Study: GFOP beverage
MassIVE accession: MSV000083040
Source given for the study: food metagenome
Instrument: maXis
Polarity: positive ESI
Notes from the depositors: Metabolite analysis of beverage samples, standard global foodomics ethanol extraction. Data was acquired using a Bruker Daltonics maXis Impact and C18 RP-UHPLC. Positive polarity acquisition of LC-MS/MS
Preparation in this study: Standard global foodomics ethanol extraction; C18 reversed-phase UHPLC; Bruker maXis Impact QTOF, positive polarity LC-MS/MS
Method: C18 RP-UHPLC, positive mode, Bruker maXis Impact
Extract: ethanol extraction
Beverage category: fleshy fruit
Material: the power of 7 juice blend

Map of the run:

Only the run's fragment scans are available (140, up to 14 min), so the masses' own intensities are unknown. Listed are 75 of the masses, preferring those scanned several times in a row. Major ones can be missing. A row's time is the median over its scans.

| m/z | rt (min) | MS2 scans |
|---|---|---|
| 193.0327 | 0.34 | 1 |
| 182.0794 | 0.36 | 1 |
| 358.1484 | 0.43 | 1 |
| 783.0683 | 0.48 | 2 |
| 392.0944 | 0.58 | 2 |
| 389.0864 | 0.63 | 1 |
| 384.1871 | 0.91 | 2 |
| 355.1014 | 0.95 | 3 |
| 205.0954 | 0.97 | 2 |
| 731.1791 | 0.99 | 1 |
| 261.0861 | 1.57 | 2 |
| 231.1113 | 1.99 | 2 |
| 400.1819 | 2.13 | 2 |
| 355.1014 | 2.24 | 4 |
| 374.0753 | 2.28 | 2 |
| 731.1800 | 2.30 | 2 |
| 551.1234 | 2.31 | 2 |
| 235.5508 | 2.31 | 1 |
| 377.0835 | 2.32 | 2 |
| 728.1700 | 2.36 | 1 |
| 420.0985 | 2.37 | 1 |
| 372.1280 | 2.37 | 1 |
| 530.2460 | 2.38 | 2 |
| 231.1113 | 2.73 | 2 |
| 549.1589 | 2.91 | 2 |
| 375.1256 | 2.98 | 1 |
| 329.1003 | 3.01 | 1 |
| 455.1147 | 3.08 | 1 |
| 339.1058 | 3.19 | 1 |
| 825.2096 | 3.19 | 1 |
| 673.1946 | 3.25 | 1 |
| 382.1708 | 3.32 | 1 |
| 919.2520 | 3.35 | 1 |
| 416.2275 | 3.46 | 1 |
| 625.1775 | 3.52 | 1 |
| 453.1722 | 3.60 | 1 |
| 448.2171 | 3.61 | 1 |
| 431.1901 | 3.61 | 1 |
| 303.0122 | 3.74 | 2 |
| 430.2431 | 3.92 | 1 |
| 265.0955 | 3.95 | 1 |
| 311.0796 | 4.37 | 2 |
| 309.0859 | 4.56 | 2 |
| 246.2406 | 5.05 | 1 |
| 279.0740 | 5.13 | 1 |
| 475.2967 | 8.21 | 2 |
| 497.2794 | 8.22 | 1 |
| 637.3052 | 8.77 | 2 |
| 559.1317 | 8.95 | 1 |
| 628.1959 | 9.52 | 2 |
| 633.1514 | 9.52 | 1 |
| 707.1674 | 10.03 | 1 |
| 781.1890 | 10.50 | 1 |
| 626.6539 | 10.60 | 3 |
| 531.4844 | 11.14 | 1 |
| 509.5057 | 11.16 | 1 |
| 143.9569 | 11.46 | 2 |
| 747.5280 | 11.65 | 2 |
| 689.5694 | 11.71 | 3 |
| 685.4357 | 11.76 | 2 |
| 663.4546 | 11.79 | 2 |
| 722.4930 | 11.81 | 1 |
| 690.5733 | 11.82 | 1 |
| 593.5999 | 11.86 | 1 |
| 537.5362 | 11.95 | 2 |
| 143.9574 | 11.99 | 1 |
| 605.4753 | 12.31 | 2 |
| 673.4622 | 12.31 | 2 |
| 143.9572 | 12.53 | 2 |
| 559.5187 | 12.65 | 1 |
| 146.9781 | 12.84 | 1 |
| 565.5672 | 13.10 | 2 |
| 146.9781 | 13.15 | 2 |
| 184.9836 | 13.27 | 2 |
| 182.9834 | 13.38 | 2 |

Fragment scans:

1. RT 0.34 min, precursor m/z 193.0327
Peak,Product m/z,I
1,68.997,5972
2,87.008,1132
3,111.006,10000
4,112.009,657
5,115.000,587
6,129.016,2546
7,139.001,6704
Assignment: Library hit: Citric acid; C6H8O7; [M+H]+; O=C(O)CC(O)(CC(=O)O)C(=O)O. Class: Organic acids and derivatives > Carboxylic acids and derivatives.
Peaks: 68.997 = C3HO2+ loss of C3H8O5; 87.008 = C3H3O3+ loss of C3H6O4; 111.006 = C5H3O3+; 115.000 = C4H3O4+ loss of C2H6O3; 129.016 = C5H5O4+ loss of CH2O2 + H2O

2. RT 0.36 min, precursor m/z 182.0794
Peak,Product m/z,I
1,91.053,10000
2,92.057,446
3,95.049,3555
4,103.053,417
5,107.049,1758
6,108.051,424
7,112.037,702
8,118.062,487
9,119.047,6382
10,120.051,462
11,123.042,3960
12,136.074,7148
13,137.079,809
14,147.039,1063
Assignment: Neutral formula C9H11NO3 ([M+H]+); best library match Tyrosine, SMILES NC(Cc1ccc(O)cc1)C(=O)O. The spectrum does not separate it from 3-Hydroxyphenylalanine (NC(Cc1cccc(O)c1)C(=O)O). Belongs to Organic acids and derivatives / Carboxylic acids and derivatives.
Peaks: 91.053 = C7H7+ loss of C2H5NO3; 95.049 = C6H7O+ loss of C3H5NO2; 103.053 = C8H7+ loss of CH5NO3; 107.049 = C7H7O+ loss of C2H5NO2; 119.047 = C8H7O+ loss of CH5NO2; 123.042 = C7H7O2+ loss of C2H5NO; 136.074 = C8H10NO+ loss of CH2O2

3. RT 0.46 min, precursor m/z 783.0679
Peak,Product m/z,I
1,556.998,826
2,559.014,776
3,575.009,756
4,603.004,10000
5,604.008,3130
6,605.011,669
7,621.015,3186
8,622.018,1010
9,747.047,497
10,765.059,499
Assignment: Likely Punicalin, O=C1OCC2OC(O)C(O)C(O)C2OC(=O)c2cc(O)c(O)c(O)c2-c2c(O)c(O)c3oc(=O)c4c(c(O)c(O)c5oc(=O)c2c3c54)-c2c1cc(O)c(O)c2O or a close isomer (C34H22O22, [M+H]+). (p = 0.82).
Structure candidates for C34H22O22 [M+H]+, most likely first: Punicalin, O=C1OCC2OC(O)C(O)C(O)C2OC(=O)c2cc(O)c(O)c(O)c2-c2c(O)c(O)c3oc(=O)c4c(c(O)c(O)c5oc(=O)c2c3c54)-c2c1cc(O)c(O)c2O, p=0.21; O=CC(O)C(O)C1OC(=O)c2cc(O)c(O)c(O)c2-c2c(O)c(O)c3oc(=O)c4c(c(O)c(O)c5oc(=O)c2c3c54)-c2c(cc(O)c(O)c2O)C(=O)OCC1O, p=0.06; O=C1OCC2OC(O)C(OC(=O)c3cc(O)c(O)c(O)c3-c3c(O)c(O)c4oc(=O)c5c(c(O)c(O)c6oc(=O)c3c4c65)-c3c1cc(O)c(O)c3O)C(O)C2O, p=0.05; not listed, p=0.68
Peaks: 747.047 = C34H19O20+ loss of 2 H2O; 765.059 = C34H21O21+ loss of H2O

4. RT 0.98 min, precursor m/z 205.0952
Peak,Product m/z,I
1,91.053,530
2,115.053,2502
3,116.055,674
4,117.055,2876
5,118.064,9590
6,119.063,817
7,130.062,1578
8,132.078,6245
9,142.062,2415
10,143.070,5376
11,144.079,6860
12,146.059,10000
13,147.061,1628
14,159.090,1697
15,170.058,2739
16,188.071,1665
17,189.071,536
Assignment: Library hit: Tryptophan; C11H12N2O2; [M+H]+; NC(Cc1c[nH]c2ccccc12)C(=O)O.
Peaks: 91.053 = C7H7+ loss of C4H6N2O2; 115.053 = C9H7+ loss of C2H6N2O2; 118.064 = C8H8N+ loss of C3H5NO2; 130.062 = C9H8N+ indolylmethyl (quinolinium); 132.078 = C9H10N+ loss of C2H3NO2; 142.062 = C10H8N+ loss of CH5NO2; 144.079 = C10H10N+ loss of CH3NO2; 146.059 = C9H8NO+ loss of C2H5NO; 159.090 = C10H11N2+ tryptophan immonium; 170.058 = C11H8NO+ loss of H2O + NH3; 188.071 = C11H10NO2+ loss of NH3

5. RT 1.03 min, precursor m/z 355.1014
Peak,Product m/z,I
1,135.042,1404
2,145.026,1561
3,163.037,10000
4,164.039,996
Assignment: Level 2: Chlorogenic Acid | C16H18O9 | [M+H]+ | O=C(C=Cc1ccc(O)c(O)c1)OC1CC(O)(C(=O)O)CC(O)C1O Alternative with the same formula: Cryptochlorogenic acid (O=C(C=Cc1ccc(O)c(O)c1)OC1C(O)CC(O)(C(=O)O)CC1O). Belongs to Organic oxygen compounds > Organooxygen compounds.
Peaks: 135.042 = C8H7O2+; 145.026 = C9H5O2+; 163.037 = C9H7O3+ loss of C7H12O6

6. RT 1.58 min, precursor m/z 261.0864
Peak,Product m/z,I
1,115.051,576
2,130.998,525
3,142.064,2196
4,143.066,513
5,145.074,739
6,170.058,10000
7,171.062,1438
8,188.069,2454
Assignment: [M+H]+ of C13H12N2O4; best candidate, uncertain: O=C(O)C1Cc2c([nH]c3ccccc23)C(C(=O)O)N1. (p = 0.59).
Structure candidates for C13H12N2O4 [M+H]+, most likely first: O=C(O)C1Cc2c([nH]c3ccccc23)C(C(=O)O)N1, p=0.59; not listed, p=0.41
Peaks: 115.051 = C9H7+ loss of C4H6N2O4; 142.064 = C10H8N+ loss of C3H5NO4; 145.074 = C9H9N2+ loss of C4H4O4; 170.058 = C11H8NO+ loss of C2H5NO3; 188.069 = C11H10NO2+ loss of C2H3NO2

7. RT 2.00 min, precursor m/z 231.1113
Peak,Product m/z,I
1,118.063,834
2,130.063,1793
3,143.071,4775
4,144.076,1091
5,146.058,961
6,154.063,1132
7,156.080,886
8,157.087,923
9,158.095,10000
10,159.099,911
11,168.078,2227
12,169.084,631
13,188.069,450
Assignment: [M+H]+, C13H14N2O2, CC1NC(C(=O)O)Cc2c1[nH]c1ccccc21, Tetrahydroharman-3-carboxylic acid [level 2].
Peaks: 118.063 = C8H8N+ loss of C5H7NO2; 130.063 = C9H8N+ indolylmethyl (quinolinium); 146.058 = C9H8NO+ loss of C4H7NO; 154.063 = C11H8N+ loss of C2H7NO2; 156.080 = C11H10N+ loss of C2H5NO2; 158.095 = C11H12N+ loss of C2H3NO2; 168.078 = C12H10N+ loss of CH5NO2; 188.069 = C11H10NO2+ loss of C2H5N

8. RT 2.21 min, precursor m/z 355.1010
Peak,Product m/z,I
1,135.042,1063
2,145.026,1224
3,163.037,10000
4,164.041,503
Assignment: [M+H]+, C16H18O9, O=C(C=Cc1ccc(O)c(O)c1)OC1CC(O)(C(=O)O)CC(O)C1O, Chlorogenic Acid [level 2] The isomer Cryptochlorogenic acid (O=C(C=Cc1ccc(O)c(O)c1)OC1C(O)CC(O)(C(=O)O)CC1O) fits about as well. Compound class: Organooxygen compounds.
Peaks: 135.042 = C8H7O2+; 145.026 = C9H5O2+; 163.037 = C9H7O3+ loss of C7H12O6

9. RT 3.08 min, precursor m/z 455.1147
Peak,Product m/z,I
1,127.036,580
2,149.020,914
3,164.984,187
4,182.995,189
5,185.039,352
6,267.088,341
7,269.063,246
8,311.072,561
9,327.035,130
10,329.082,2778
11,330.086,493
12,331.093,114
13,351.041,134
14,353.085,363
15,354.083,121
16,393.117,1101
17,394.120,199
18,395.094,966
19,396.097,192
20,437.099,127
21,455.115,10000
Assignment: Neutral formula C18H24O12 ([M+Na]+); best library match Licoagroside B, SMILES Cc1occc(=O)c1OC1OC(COC(=O)CC(C)(O)CC(=O)O)C(O)C(O)C1O. Isomers are not excluded.
Peaks: 149.020 = C6H6NaO3+; 185.039 = C6H10NaO5+; 393.117 = C17H22NaO9+ loss of CH2O3; 455.115 = precursor

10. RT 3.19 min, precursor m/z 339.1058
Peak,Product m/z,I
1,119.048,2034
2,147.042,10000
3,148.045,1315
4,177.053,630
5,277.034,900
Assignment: Tentatively 4-P-Coumaroylquinic acid, O=C(C=Cc1ccc(O)cc1)OC1C(O)CC(O)(C(=O)O)CC1O or a related isomer (C16H18O8, [M+H]+). (p = 0.57).
Peaks: 119.048 = C8H7O+; 147.042 = C9H7O2+ loss of C7H12O6; 177.053 = C10H9O3+ loss of C6H10O5; 277.034 = C13H9O7+

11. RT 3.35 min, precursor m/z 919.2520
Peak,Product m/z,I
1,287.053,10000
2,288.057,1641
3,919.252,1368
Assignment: Tentatively COc1cc(C=CC(=O)OCC2OC(Oc3cc4c(OC5OC(CO)C(O)C(O)C5O)cc(O)cc4[o+]c3-c3ccc(O)c(O)c3)C(OC3OCC(O)C(O)C3O)C(O)C2O)ccc1O or a related isomer (C42H47O23, [M]+). (p = 0.52). Class: Flavonoids.
Structure candidates for C42H47O23 [M]+, most likely first: COc1cc(C=CC(=O)OCC2OC(Oc3cc4c(OC5OC(CO)C(O)C(O)C5O)cc(O)cc4[o+]c3-c3ccc(O)c(O)c3)C(OC3OCC(O)C(O)C3O)C(O)C2O)ccc1O, p=0.14; COc1cc(C=CC(=O)OCC2OC(OCC3OC(Oc4cc5c(O)cc(O)cc5[o+]c4-c4ccc(O)c(O)c4)C(OCC4OC(O)C(O)C4O)C(O)C3O)C(O)C(O)C2O)ccc1O, p=0.08; Cyanidin 3-xylosyl(feruloylglucosyl)galactoside, COc1cc(C=CC(=O)OCC2OC(OCC3OC(Oc4cc5c(O)cc(O)cc5[o+]c4-c4ccc(O)c(O)c4)C(OC4OCC(O)C(O)C4O)C(O)C3O)C(O)C(O)C2O)ccc1O, p=0.07; not listed, p=0.71
Peaks: 287.053 = C15H11O6+; 919.252 = precursor

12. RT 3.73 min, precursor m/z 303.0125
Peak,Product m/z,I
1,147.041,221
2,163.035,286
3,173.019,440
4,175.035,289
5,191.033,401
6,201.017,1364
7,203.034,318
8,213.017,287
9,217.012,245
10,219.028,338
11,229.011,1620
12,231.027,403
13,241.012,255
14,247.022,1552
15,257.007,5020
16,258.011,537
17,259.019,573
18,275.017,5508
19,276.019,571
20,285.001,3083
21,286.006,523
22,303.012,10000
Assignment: Neutral formula C14H6O8 ([M+H]+); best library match Ellagic acid, SMILES O=c1oc2c(O)c(O)cc3c(=O)oc4c(O)c(O)cc1c4c23.
Peaks: 203.034 = C11H7O4+ loss of C3O4; 219.028 = C11H7O5+ loss of C3O3; 231.027 = C12H7O5+ loss of C2O3; 247.022 = C12H7O6+ loss of C2O2; 259.019 = C13H7O6+ loss of CO2; 275.017 = C13H7O7+ loss of CO; 303.012 = precursor

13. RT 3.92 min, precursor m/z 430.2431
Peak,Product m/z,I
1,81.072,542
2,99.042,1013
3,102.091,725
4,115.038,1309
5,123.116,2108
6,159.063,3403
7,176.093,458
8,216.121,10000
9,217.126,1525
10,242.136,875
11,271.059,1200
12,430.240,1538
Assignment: [M+H]+ of C21H35NO8, probably COC(=O)CCC(=O)OCCN1C(C)(C)CC(OC(=O)CCC(=O)OC)CC1(C)C. (p = 0.78).
Structure candidates for C21H35NO8 [M+H]+, most likely first: COC(=O)CCC(=O)OCCN1C(C)(C)CC(OC(=O)CCC(=O)OC)CC1(C)C, p=0.78; not listed, p=0.22
Peaks: 99.042 = C5H7O2+; 102.091 = C5H12NO+; 115.038 = C5H7O3+; 123.116 = C9H15+; 159.063 = C7H11O4+; 216.121 = C10H18NO4+; 242.136 = C12H20NO4+ loss of C9H16O4; 430.240 = precursor

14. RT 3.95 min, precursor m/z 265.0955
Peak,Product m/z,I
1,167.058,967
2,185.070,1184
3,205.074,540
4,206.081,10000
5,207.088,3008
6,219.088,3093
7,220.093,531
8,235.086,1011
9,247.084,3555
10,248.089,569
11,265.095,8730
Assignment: [M+H]+ of C16H12N2O2, probably Perlolyrine, OCc1ccc(-c2nccc3c2[nH]c2ccccc23)o1. (p = 0.74).
Structure candidates for C16H12N2O2 [M+H]+, most likely first: Perlolyrine, OCc1ccc(-c2nccc3c2[nH]c2ccccc23)o1, p=0.74; not listed, p=0.26
Peaks: 167.058 = C11H7N2+ loss of C5H6O2; 185.070 = C11H9N2O+ loss of C5H4O; 205.074 = C14H9N2+ loss of C2H4O2; 207.088 = C14H11N2+ loss of C2H2O2; 219.088 = C15H11N2+ loss of CH2O2; 235.086 = C15H11N2O+ loss of CH2O; 247.084 = C16H11N2O+ loss of H2O; 265.095 = precursor

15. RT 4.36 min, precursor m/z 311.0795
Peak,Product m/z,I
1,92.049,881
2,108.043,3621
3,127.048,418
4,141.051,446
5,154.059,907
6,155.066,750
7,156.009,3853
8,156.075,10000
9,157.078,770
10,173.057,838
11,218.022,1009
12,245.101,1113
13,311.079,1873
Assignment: [M+H]+ of C12H14N4O4S, probably Sulfadimethoxine, COc1cc(NS(=O)(=O)c2ccc(N)cc2)nc(OC)n1. (p = 0.79).
Structure candidates for C12H14N4O4S [M+H]+, most likely first: Sulfadimethoxine, COc1cc(NS(=O)(=O)c2ccc(N)cc2)nc(OC)n1, p=0.79; sulphamoprine, COc1cc(OC)nc(NS(=O)(=O)c2ccc(N)cc2)n1, p=0.09; Sulfadoxine, COc1ncnc(NS(=O)(=O)c2ccc(N)cc2)c1OC, p=0.05; not listed, p=0.07
Peaks: 92.049 = C6H6N+; 108.043 = C6H6NO+; 127.048 = C5H7N2O2+ loss of C7H8N2O2S; 154.059 = C6H8N3O2+ loss of C6H7NO2S; 156.009 = C6H6NO2S+ loss of C6H9N3O2; 156.075 = C6H10N3O2+ loss of C6H5NO2S; 218.022 = C6H8N3O4S+ loss of C6H7N; 245.101 = C12H13N4O2+ loss of H2O2S; 311.079 = precursor

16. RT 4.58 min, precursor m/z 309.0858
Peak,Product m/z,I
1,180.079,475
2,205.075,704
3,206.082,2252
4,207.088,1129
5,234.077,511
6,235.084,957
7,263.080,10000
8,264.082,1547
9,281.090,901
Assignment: [M+H]+ of C17H12N2O4, probably Flazin, O=C(O)c1cc2c([nH]c3ccccc32)c(-c2ccc(CO)o2)n1. (p = 0.81). Class: Harmala alkaloids.
Structure candidates for C17H12N2O4 [M+H]+, most likely first: Flazin, O=C(O)c1cc2c([nH]c3ccccc32)c(-c2ccc(CO)o2)n1, p=0.81; not listed, p=0.19
Peaks: 180.079 = C13H10N+ loss of C4H3NO4; 205.075 = C14H9N2+ loss of C3H4O4; 207.088 = C14H11N2+ loss of C3H2O4; 235.084 = C15H11N2O+ loss of C2H2O3; 263.080 = C16H11N2O2+ loss of CH2O2; 281.090 = C16H13N2O3+ loss of CO

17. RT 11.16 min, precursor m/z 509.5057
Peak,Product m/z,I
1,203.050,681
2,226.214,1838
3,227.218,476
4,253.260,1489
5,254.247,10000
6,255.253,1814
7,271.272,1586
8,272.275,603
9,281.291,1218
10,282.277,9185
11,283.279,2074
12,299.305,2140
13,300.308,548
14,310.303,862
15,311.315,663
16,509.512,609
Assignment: Tentatively N-[2-(tetradecanoylamino)ethyl]hexadecanamide, CCCCCCCCCCCCCCCC(=O)NCCNC(=O)CCCCCCCCCCCCC or a related isomer (C32H64N2O2, [M+H]+). (p = 0.50). Class: Fatty Acyls.
Peaks: 226.214 = C14H28NO+; 253.260 = C16H33N2+; 254.247 = C16H32NO+; 271.272 = C16H35N2O+; 281.291 = C18H37N2+; 282.277 = C18H36NO+; 299.305 = C18H39N2O+

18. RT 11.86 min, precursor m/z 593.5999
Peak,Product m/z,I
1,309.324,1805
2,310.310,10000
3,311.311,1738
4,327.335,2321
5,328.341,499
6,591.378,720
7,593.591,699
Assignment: Likely CCCCCCCCCCCCCCCCCC(=O)NCCNC(=O)CCCCCCCCCCCCCCCCC or a close isomer (C38H76N2O2, [M+H]+). (p = 0.75). Class: Fatty Acyls.
Peaks: 309.324 = C20H41N2+; 310.310 = C20H40NO+; 327.335 = C20H43N2O+; 593.591 = precursor

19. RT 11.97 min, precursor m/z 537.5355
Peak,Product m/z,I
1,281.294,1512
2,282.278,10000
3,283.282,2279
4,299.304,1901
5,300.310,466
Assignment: Tentatively N-[2-(hexadecanoylamino)ethyl]hexadecanamide, CCCCCCCCCCCCCCCC(=O)NCCNC(=O)CCCCCCCCCCCCCCC or a related isomer (C34H68N2O2, [M+H]+). (p = 0.68). Class: Fatty Acyls.
Peaks: 281.294 = C18H37N2+; 282.278 = C18H36NO+; 299.304 = C18H39N2O+

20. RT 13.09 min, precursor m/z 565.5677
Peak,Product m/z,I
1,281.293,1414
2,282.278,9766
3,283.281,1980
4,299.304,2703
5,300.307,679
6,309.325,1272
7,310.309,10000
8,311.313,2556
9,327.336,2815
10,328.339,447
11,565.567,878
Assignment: Tentatively N-[2-(hexadecanoylamino)ethyl]octadecanamide, CCCCCCCCCCCCCCCCCC(=O)NCCNC(=O)CCCCCCCCCCCCCCC or a related isomer (C36H72N2O2, [M+H]+). This scan alone may not settle the call. (p = 0.69).
Peaks: 281.293 = C18H37N2+; 282.278 = C18H36NO+; 299.304 = C18H39N2O+; 309.325 = C20H41N2+; 310.309 = C20H40NO+; 327.336 = C20H43N2O+; 565.567 = precursor

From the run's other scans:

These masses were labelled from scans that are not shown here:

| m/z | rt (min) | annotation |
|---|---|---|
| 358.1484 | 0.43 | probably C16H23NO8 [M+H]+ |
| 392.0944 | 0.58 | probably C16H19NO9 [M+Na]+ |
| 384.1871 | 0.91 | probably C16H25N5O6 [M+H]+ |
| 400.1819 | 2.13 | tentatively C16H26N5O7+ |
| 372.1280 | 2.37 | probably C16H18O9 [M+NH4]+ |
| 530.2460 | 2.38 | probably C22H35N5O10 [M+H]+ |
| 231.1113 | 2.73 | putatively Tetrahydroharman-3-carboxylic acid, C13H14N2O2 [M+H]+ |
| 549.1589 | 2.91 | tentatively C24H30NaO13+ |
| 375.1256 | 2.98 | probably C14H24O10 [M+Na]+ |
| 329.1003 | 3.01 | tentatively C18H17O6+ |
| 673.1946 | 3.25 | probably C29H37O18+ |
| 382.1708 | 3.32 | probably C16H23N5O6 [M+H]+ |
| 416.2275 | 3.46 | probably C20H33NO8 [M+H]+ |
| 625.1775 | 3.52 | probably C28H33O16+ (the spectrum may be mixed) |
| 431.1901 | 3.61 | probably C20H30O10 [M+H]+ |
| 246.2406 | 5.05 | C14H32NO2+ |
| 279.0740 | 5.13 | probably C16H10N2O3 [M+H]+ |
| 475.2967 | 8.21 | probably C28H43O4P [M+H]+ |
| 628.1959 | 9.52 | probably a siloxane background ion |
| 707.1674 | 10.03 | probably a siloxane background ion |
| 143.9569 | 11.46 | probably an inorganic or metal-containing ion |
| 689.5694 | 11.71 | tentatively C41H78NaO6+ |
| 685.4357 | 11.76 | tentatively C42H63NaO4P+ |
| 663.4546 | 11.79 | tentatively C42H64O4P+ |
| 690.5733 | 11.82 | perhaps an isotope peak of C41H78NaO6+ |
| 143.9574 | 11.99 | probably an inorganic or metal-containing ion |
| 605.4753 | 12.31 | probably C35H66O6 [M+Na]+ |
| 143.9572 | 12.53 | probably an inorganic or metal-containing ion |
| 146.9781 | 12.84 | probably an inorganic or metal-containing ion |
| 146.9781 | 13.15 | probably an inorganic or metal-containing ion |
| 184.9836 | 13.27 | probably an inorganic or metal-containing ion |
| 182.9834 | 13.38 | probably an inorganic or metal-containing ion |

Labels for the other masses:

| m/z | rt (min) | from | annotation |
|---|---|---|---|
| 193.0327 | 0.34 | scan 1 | putatively Citric acid, C6H8O7 [M+H]+ |
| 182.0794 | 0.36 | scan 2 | putatively Tyrosine or an isomer, C9H11NO3 [M+H]+ |
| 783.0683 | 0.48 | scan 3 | likely Punicalin or an isomer, C34H22O22 [M+H]+ |
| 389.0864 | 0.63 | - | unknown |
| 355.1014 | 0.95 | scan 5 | putatively Chlorogenic Acid or an isomer, C16H18O9 [M+H]+ |
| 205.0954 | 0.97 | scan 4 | putatively Tryptophan, C11H12N2O2 [M+H]+ |
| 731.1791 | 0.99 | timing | probably [2M+Na]+ of the molecule that gives 355.1014 (putatively Chlorogenic Acid or an isomer) |
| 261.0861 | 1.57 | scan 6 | tentatively O=C(O)C1Cc2c([nH]c3ccccc23)C(C(=O)O)N1, C13H12N2O4 [M+H]+ |
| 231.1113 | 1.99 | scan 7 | putatively Tetrahydroharman-3-carboxylic acid, C13H14N2O2 [M+H]+ |
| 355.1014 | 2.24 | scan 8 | putatively Chlorogenic Acid or an isomer, C16H18O9 [M+H]+ |
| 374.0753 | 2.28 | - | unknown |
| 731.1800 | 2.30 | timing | probably [2M+Na]+ of the molecule that gives 355.1014 (putatively Chlorogenic Acid or an isomer) |
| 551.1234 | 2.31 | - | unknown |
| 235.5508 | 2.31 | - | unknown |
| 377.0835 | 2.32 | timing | probably [M+Na]+ of the molecule that gives 355.1014 (putatively Chlorogenic Acid or an isomer) |
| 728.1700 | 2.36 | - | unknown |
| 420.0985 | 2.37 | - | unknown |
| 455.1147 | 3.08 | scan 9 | putatively Licoagroside B or an isomer, C18H24O12 [M+Na]+ |
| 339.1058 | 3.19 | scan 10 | tentatively 4-P-Coumaroylquinic acid or an isomer, C16H18O8 [M+H]+ |
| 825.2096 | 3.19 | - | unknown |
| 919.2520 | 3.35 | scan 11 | tentatively COc1cc(C=CC(=O)OCC2OC(Oc3cc4c(OC5OC(CO)C(O)C(O)C5O)cc(O)cc4[o+]c3-c3ccc(O)c(O)c3)C(OC3OCC(O)C(O)C3O)C(O)C2O)ccc1O or an isomer, C42H47O23 [M]+ |
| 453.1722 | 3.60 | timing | probably [M+Na]+ of the molecule that gives 431.1901 (C20H30O10) |
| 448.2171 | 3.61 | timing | probably [M+NH4]+ of the molecule that gives 431.1901 (C20H30O10) |
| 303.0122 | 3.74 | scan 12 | putatively Ellagic acid, C14H6O8 [M+H]+ |
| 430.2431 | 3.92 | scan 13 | likely COC(=O)CCC(=O)OCCN1C(C)(C)CC(OC(=O)CCC(=O)OC)CC1(C)C, C21H35NO8 [M+H]+, usually a lab contaminant |
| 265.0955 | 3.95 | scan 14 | likely Perlolyrine, C16H12N2O2 [M+H]+ |
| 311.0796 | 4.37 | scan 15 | likely Sulfadimethoxine, C12H14N4O4S [M+H]+, often an added standard |
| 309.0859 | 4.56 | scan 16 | likely Flazin, C17H12N2O4 [M+H]+ |
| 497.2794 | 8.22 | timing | probably [M+Na]+ of the molecule that gives 475.2967 (C28H43O4P) |
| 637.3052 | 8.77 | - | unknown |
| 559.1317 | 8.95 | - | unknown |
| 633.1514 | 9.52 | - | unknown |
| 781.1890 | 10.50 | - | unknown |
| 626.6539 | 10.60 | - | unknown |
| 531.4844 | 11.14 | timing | probably [M+Na]+ of the molecule that gives 509.5057 (C32H64N2O2), usually a lab contaminant |
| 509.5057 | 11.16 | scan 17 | tentatively N-[2-(tetradecanoylamino)ethyl]hexadecanamide or an isomer, C32H64N2O2 [M+H]+, usually a lab contaminant |
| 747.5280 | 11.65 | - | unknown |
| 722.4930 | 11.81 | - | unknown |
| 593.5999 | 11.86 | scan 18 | likely CCCCCCCCCCCCCCCCCC(=O)NCCNC(=O)CCCCCCCCCCCCCCCCC or an isomer, C38H76N2O2 [M+H]+, usually a lab contaminant |
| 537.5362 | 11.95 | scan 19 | tentatively N-[2-(hexadecanoylamino)ethyl]hexadecanamide or an isomer, C34H68N2O2 [M+H]+, usually a lab contaminant |
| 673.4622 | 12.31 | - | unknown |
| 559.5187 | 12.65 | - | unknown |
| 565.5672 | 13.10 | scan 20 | tentatively N-[2-(hexadecanoylamino)ethyl]octadecanamide or an isomer, C36H72N2O2 [M+H]+, usually a lab contaminant |

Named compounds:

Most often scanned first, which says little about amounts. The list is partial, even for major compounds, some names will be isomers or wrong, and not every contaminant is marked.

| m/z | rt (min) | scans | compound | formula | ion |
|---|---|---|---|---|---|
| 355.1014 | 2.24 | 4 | putatively Chlorogenic Acid or an isomer | C16H18O9 | [M+H]+ |
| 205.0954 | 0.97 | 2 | putatively Tryptophan | C11H12N2O2 | [M+H]+ |
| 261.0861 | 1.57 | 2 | tentatively O=C(O)C1Cc2c([nH]c3ccccc23)C(C(=O)O)N1 | C13H12N2O4 | [M+H]+ |
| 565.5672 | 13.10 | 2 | tentatively N-[2-(hexadecanoylamino)ethyl]octadecanamide or an isomer, usually a lab contaminant | C36H72N2O2 | [M+H]+ |
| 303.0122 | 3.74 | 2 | putatively Ellagic acid | C14H6O8 | [M+H]+ |
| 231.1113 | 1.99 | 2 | putatively Tetrahydroharman-3-carboxylic acid | C13H14N2O2 | [M+H]+ |
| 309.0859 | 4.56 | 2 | likely Flazin | C17H12N2O4 | [M+H]+ |
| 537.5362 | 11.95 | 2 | tentatively N-[2-(hexadecanoylamino)ethyl]hexadecanamide or an isomer, usually a lab contaminant | C34H68N2O2 | [M+H]+ |
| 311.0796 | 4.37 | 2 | likely Sulfadimethoxine, often an added standard | C12H14N4O4S | [M+H]+ |
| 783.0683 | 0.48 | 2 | likely Punicalin or an isomer | C34H22O22 | [M+H]+ |
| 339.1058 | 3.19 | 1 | tentatively 4-P-Coumaroylquinic acid or an isomer | C16H18O8 | [M+H]+ |
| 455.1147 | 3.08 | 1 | putatively Licoagroside B or an isomer | C18H24O12 | [M+Na]+ |
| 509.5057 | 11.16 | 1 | tentatively N-[2-(tetradecanoylamino)ethyl]hexadecanamide or an isomer, usually a lab contaminant | C32H64N2O2 | [M+H]+ |
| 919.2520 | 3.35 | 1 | tentatively COc1cc(C=CC(=O)OCC2OC(Oc3cc4c(OC5OC(CO)C(O)C(O)C5O)cc(O)cc4[o+]c3-c3ccc(O)c(O)c3)C(OC3OCC(O)C(O)C3O)C(O)C2O)ccc1O or an isomer | C42H47O23 | [M]+ |
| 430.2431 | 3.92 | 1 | likely COC(=O)CCC(=O)OCCN1C(C)(C)CC(OC(=O)CCC(=O)OC)CC1(C)C, usually a lab contaminant | C21H35NO8 | [M+H]+ |
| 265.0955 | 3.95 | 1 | likely Perlolyrine | C16H12N2O2 | [M+H]+ |
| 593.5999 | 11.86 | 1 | likely CCCCCCCCCCCCCCCCCC(=O)NCCNC(=O)CCCCCCCCCCCCCCCCC or an isomer, usually a lab contaminant | C38H76N2O2 | [M+H]+ |
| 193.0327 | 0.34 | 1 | putatively Citric acid | C6H8O7 | [M+H]+ |
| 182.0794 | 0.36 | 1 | putatively Tyrosine or an isomer | C9H11NO3 | [M+H]+ |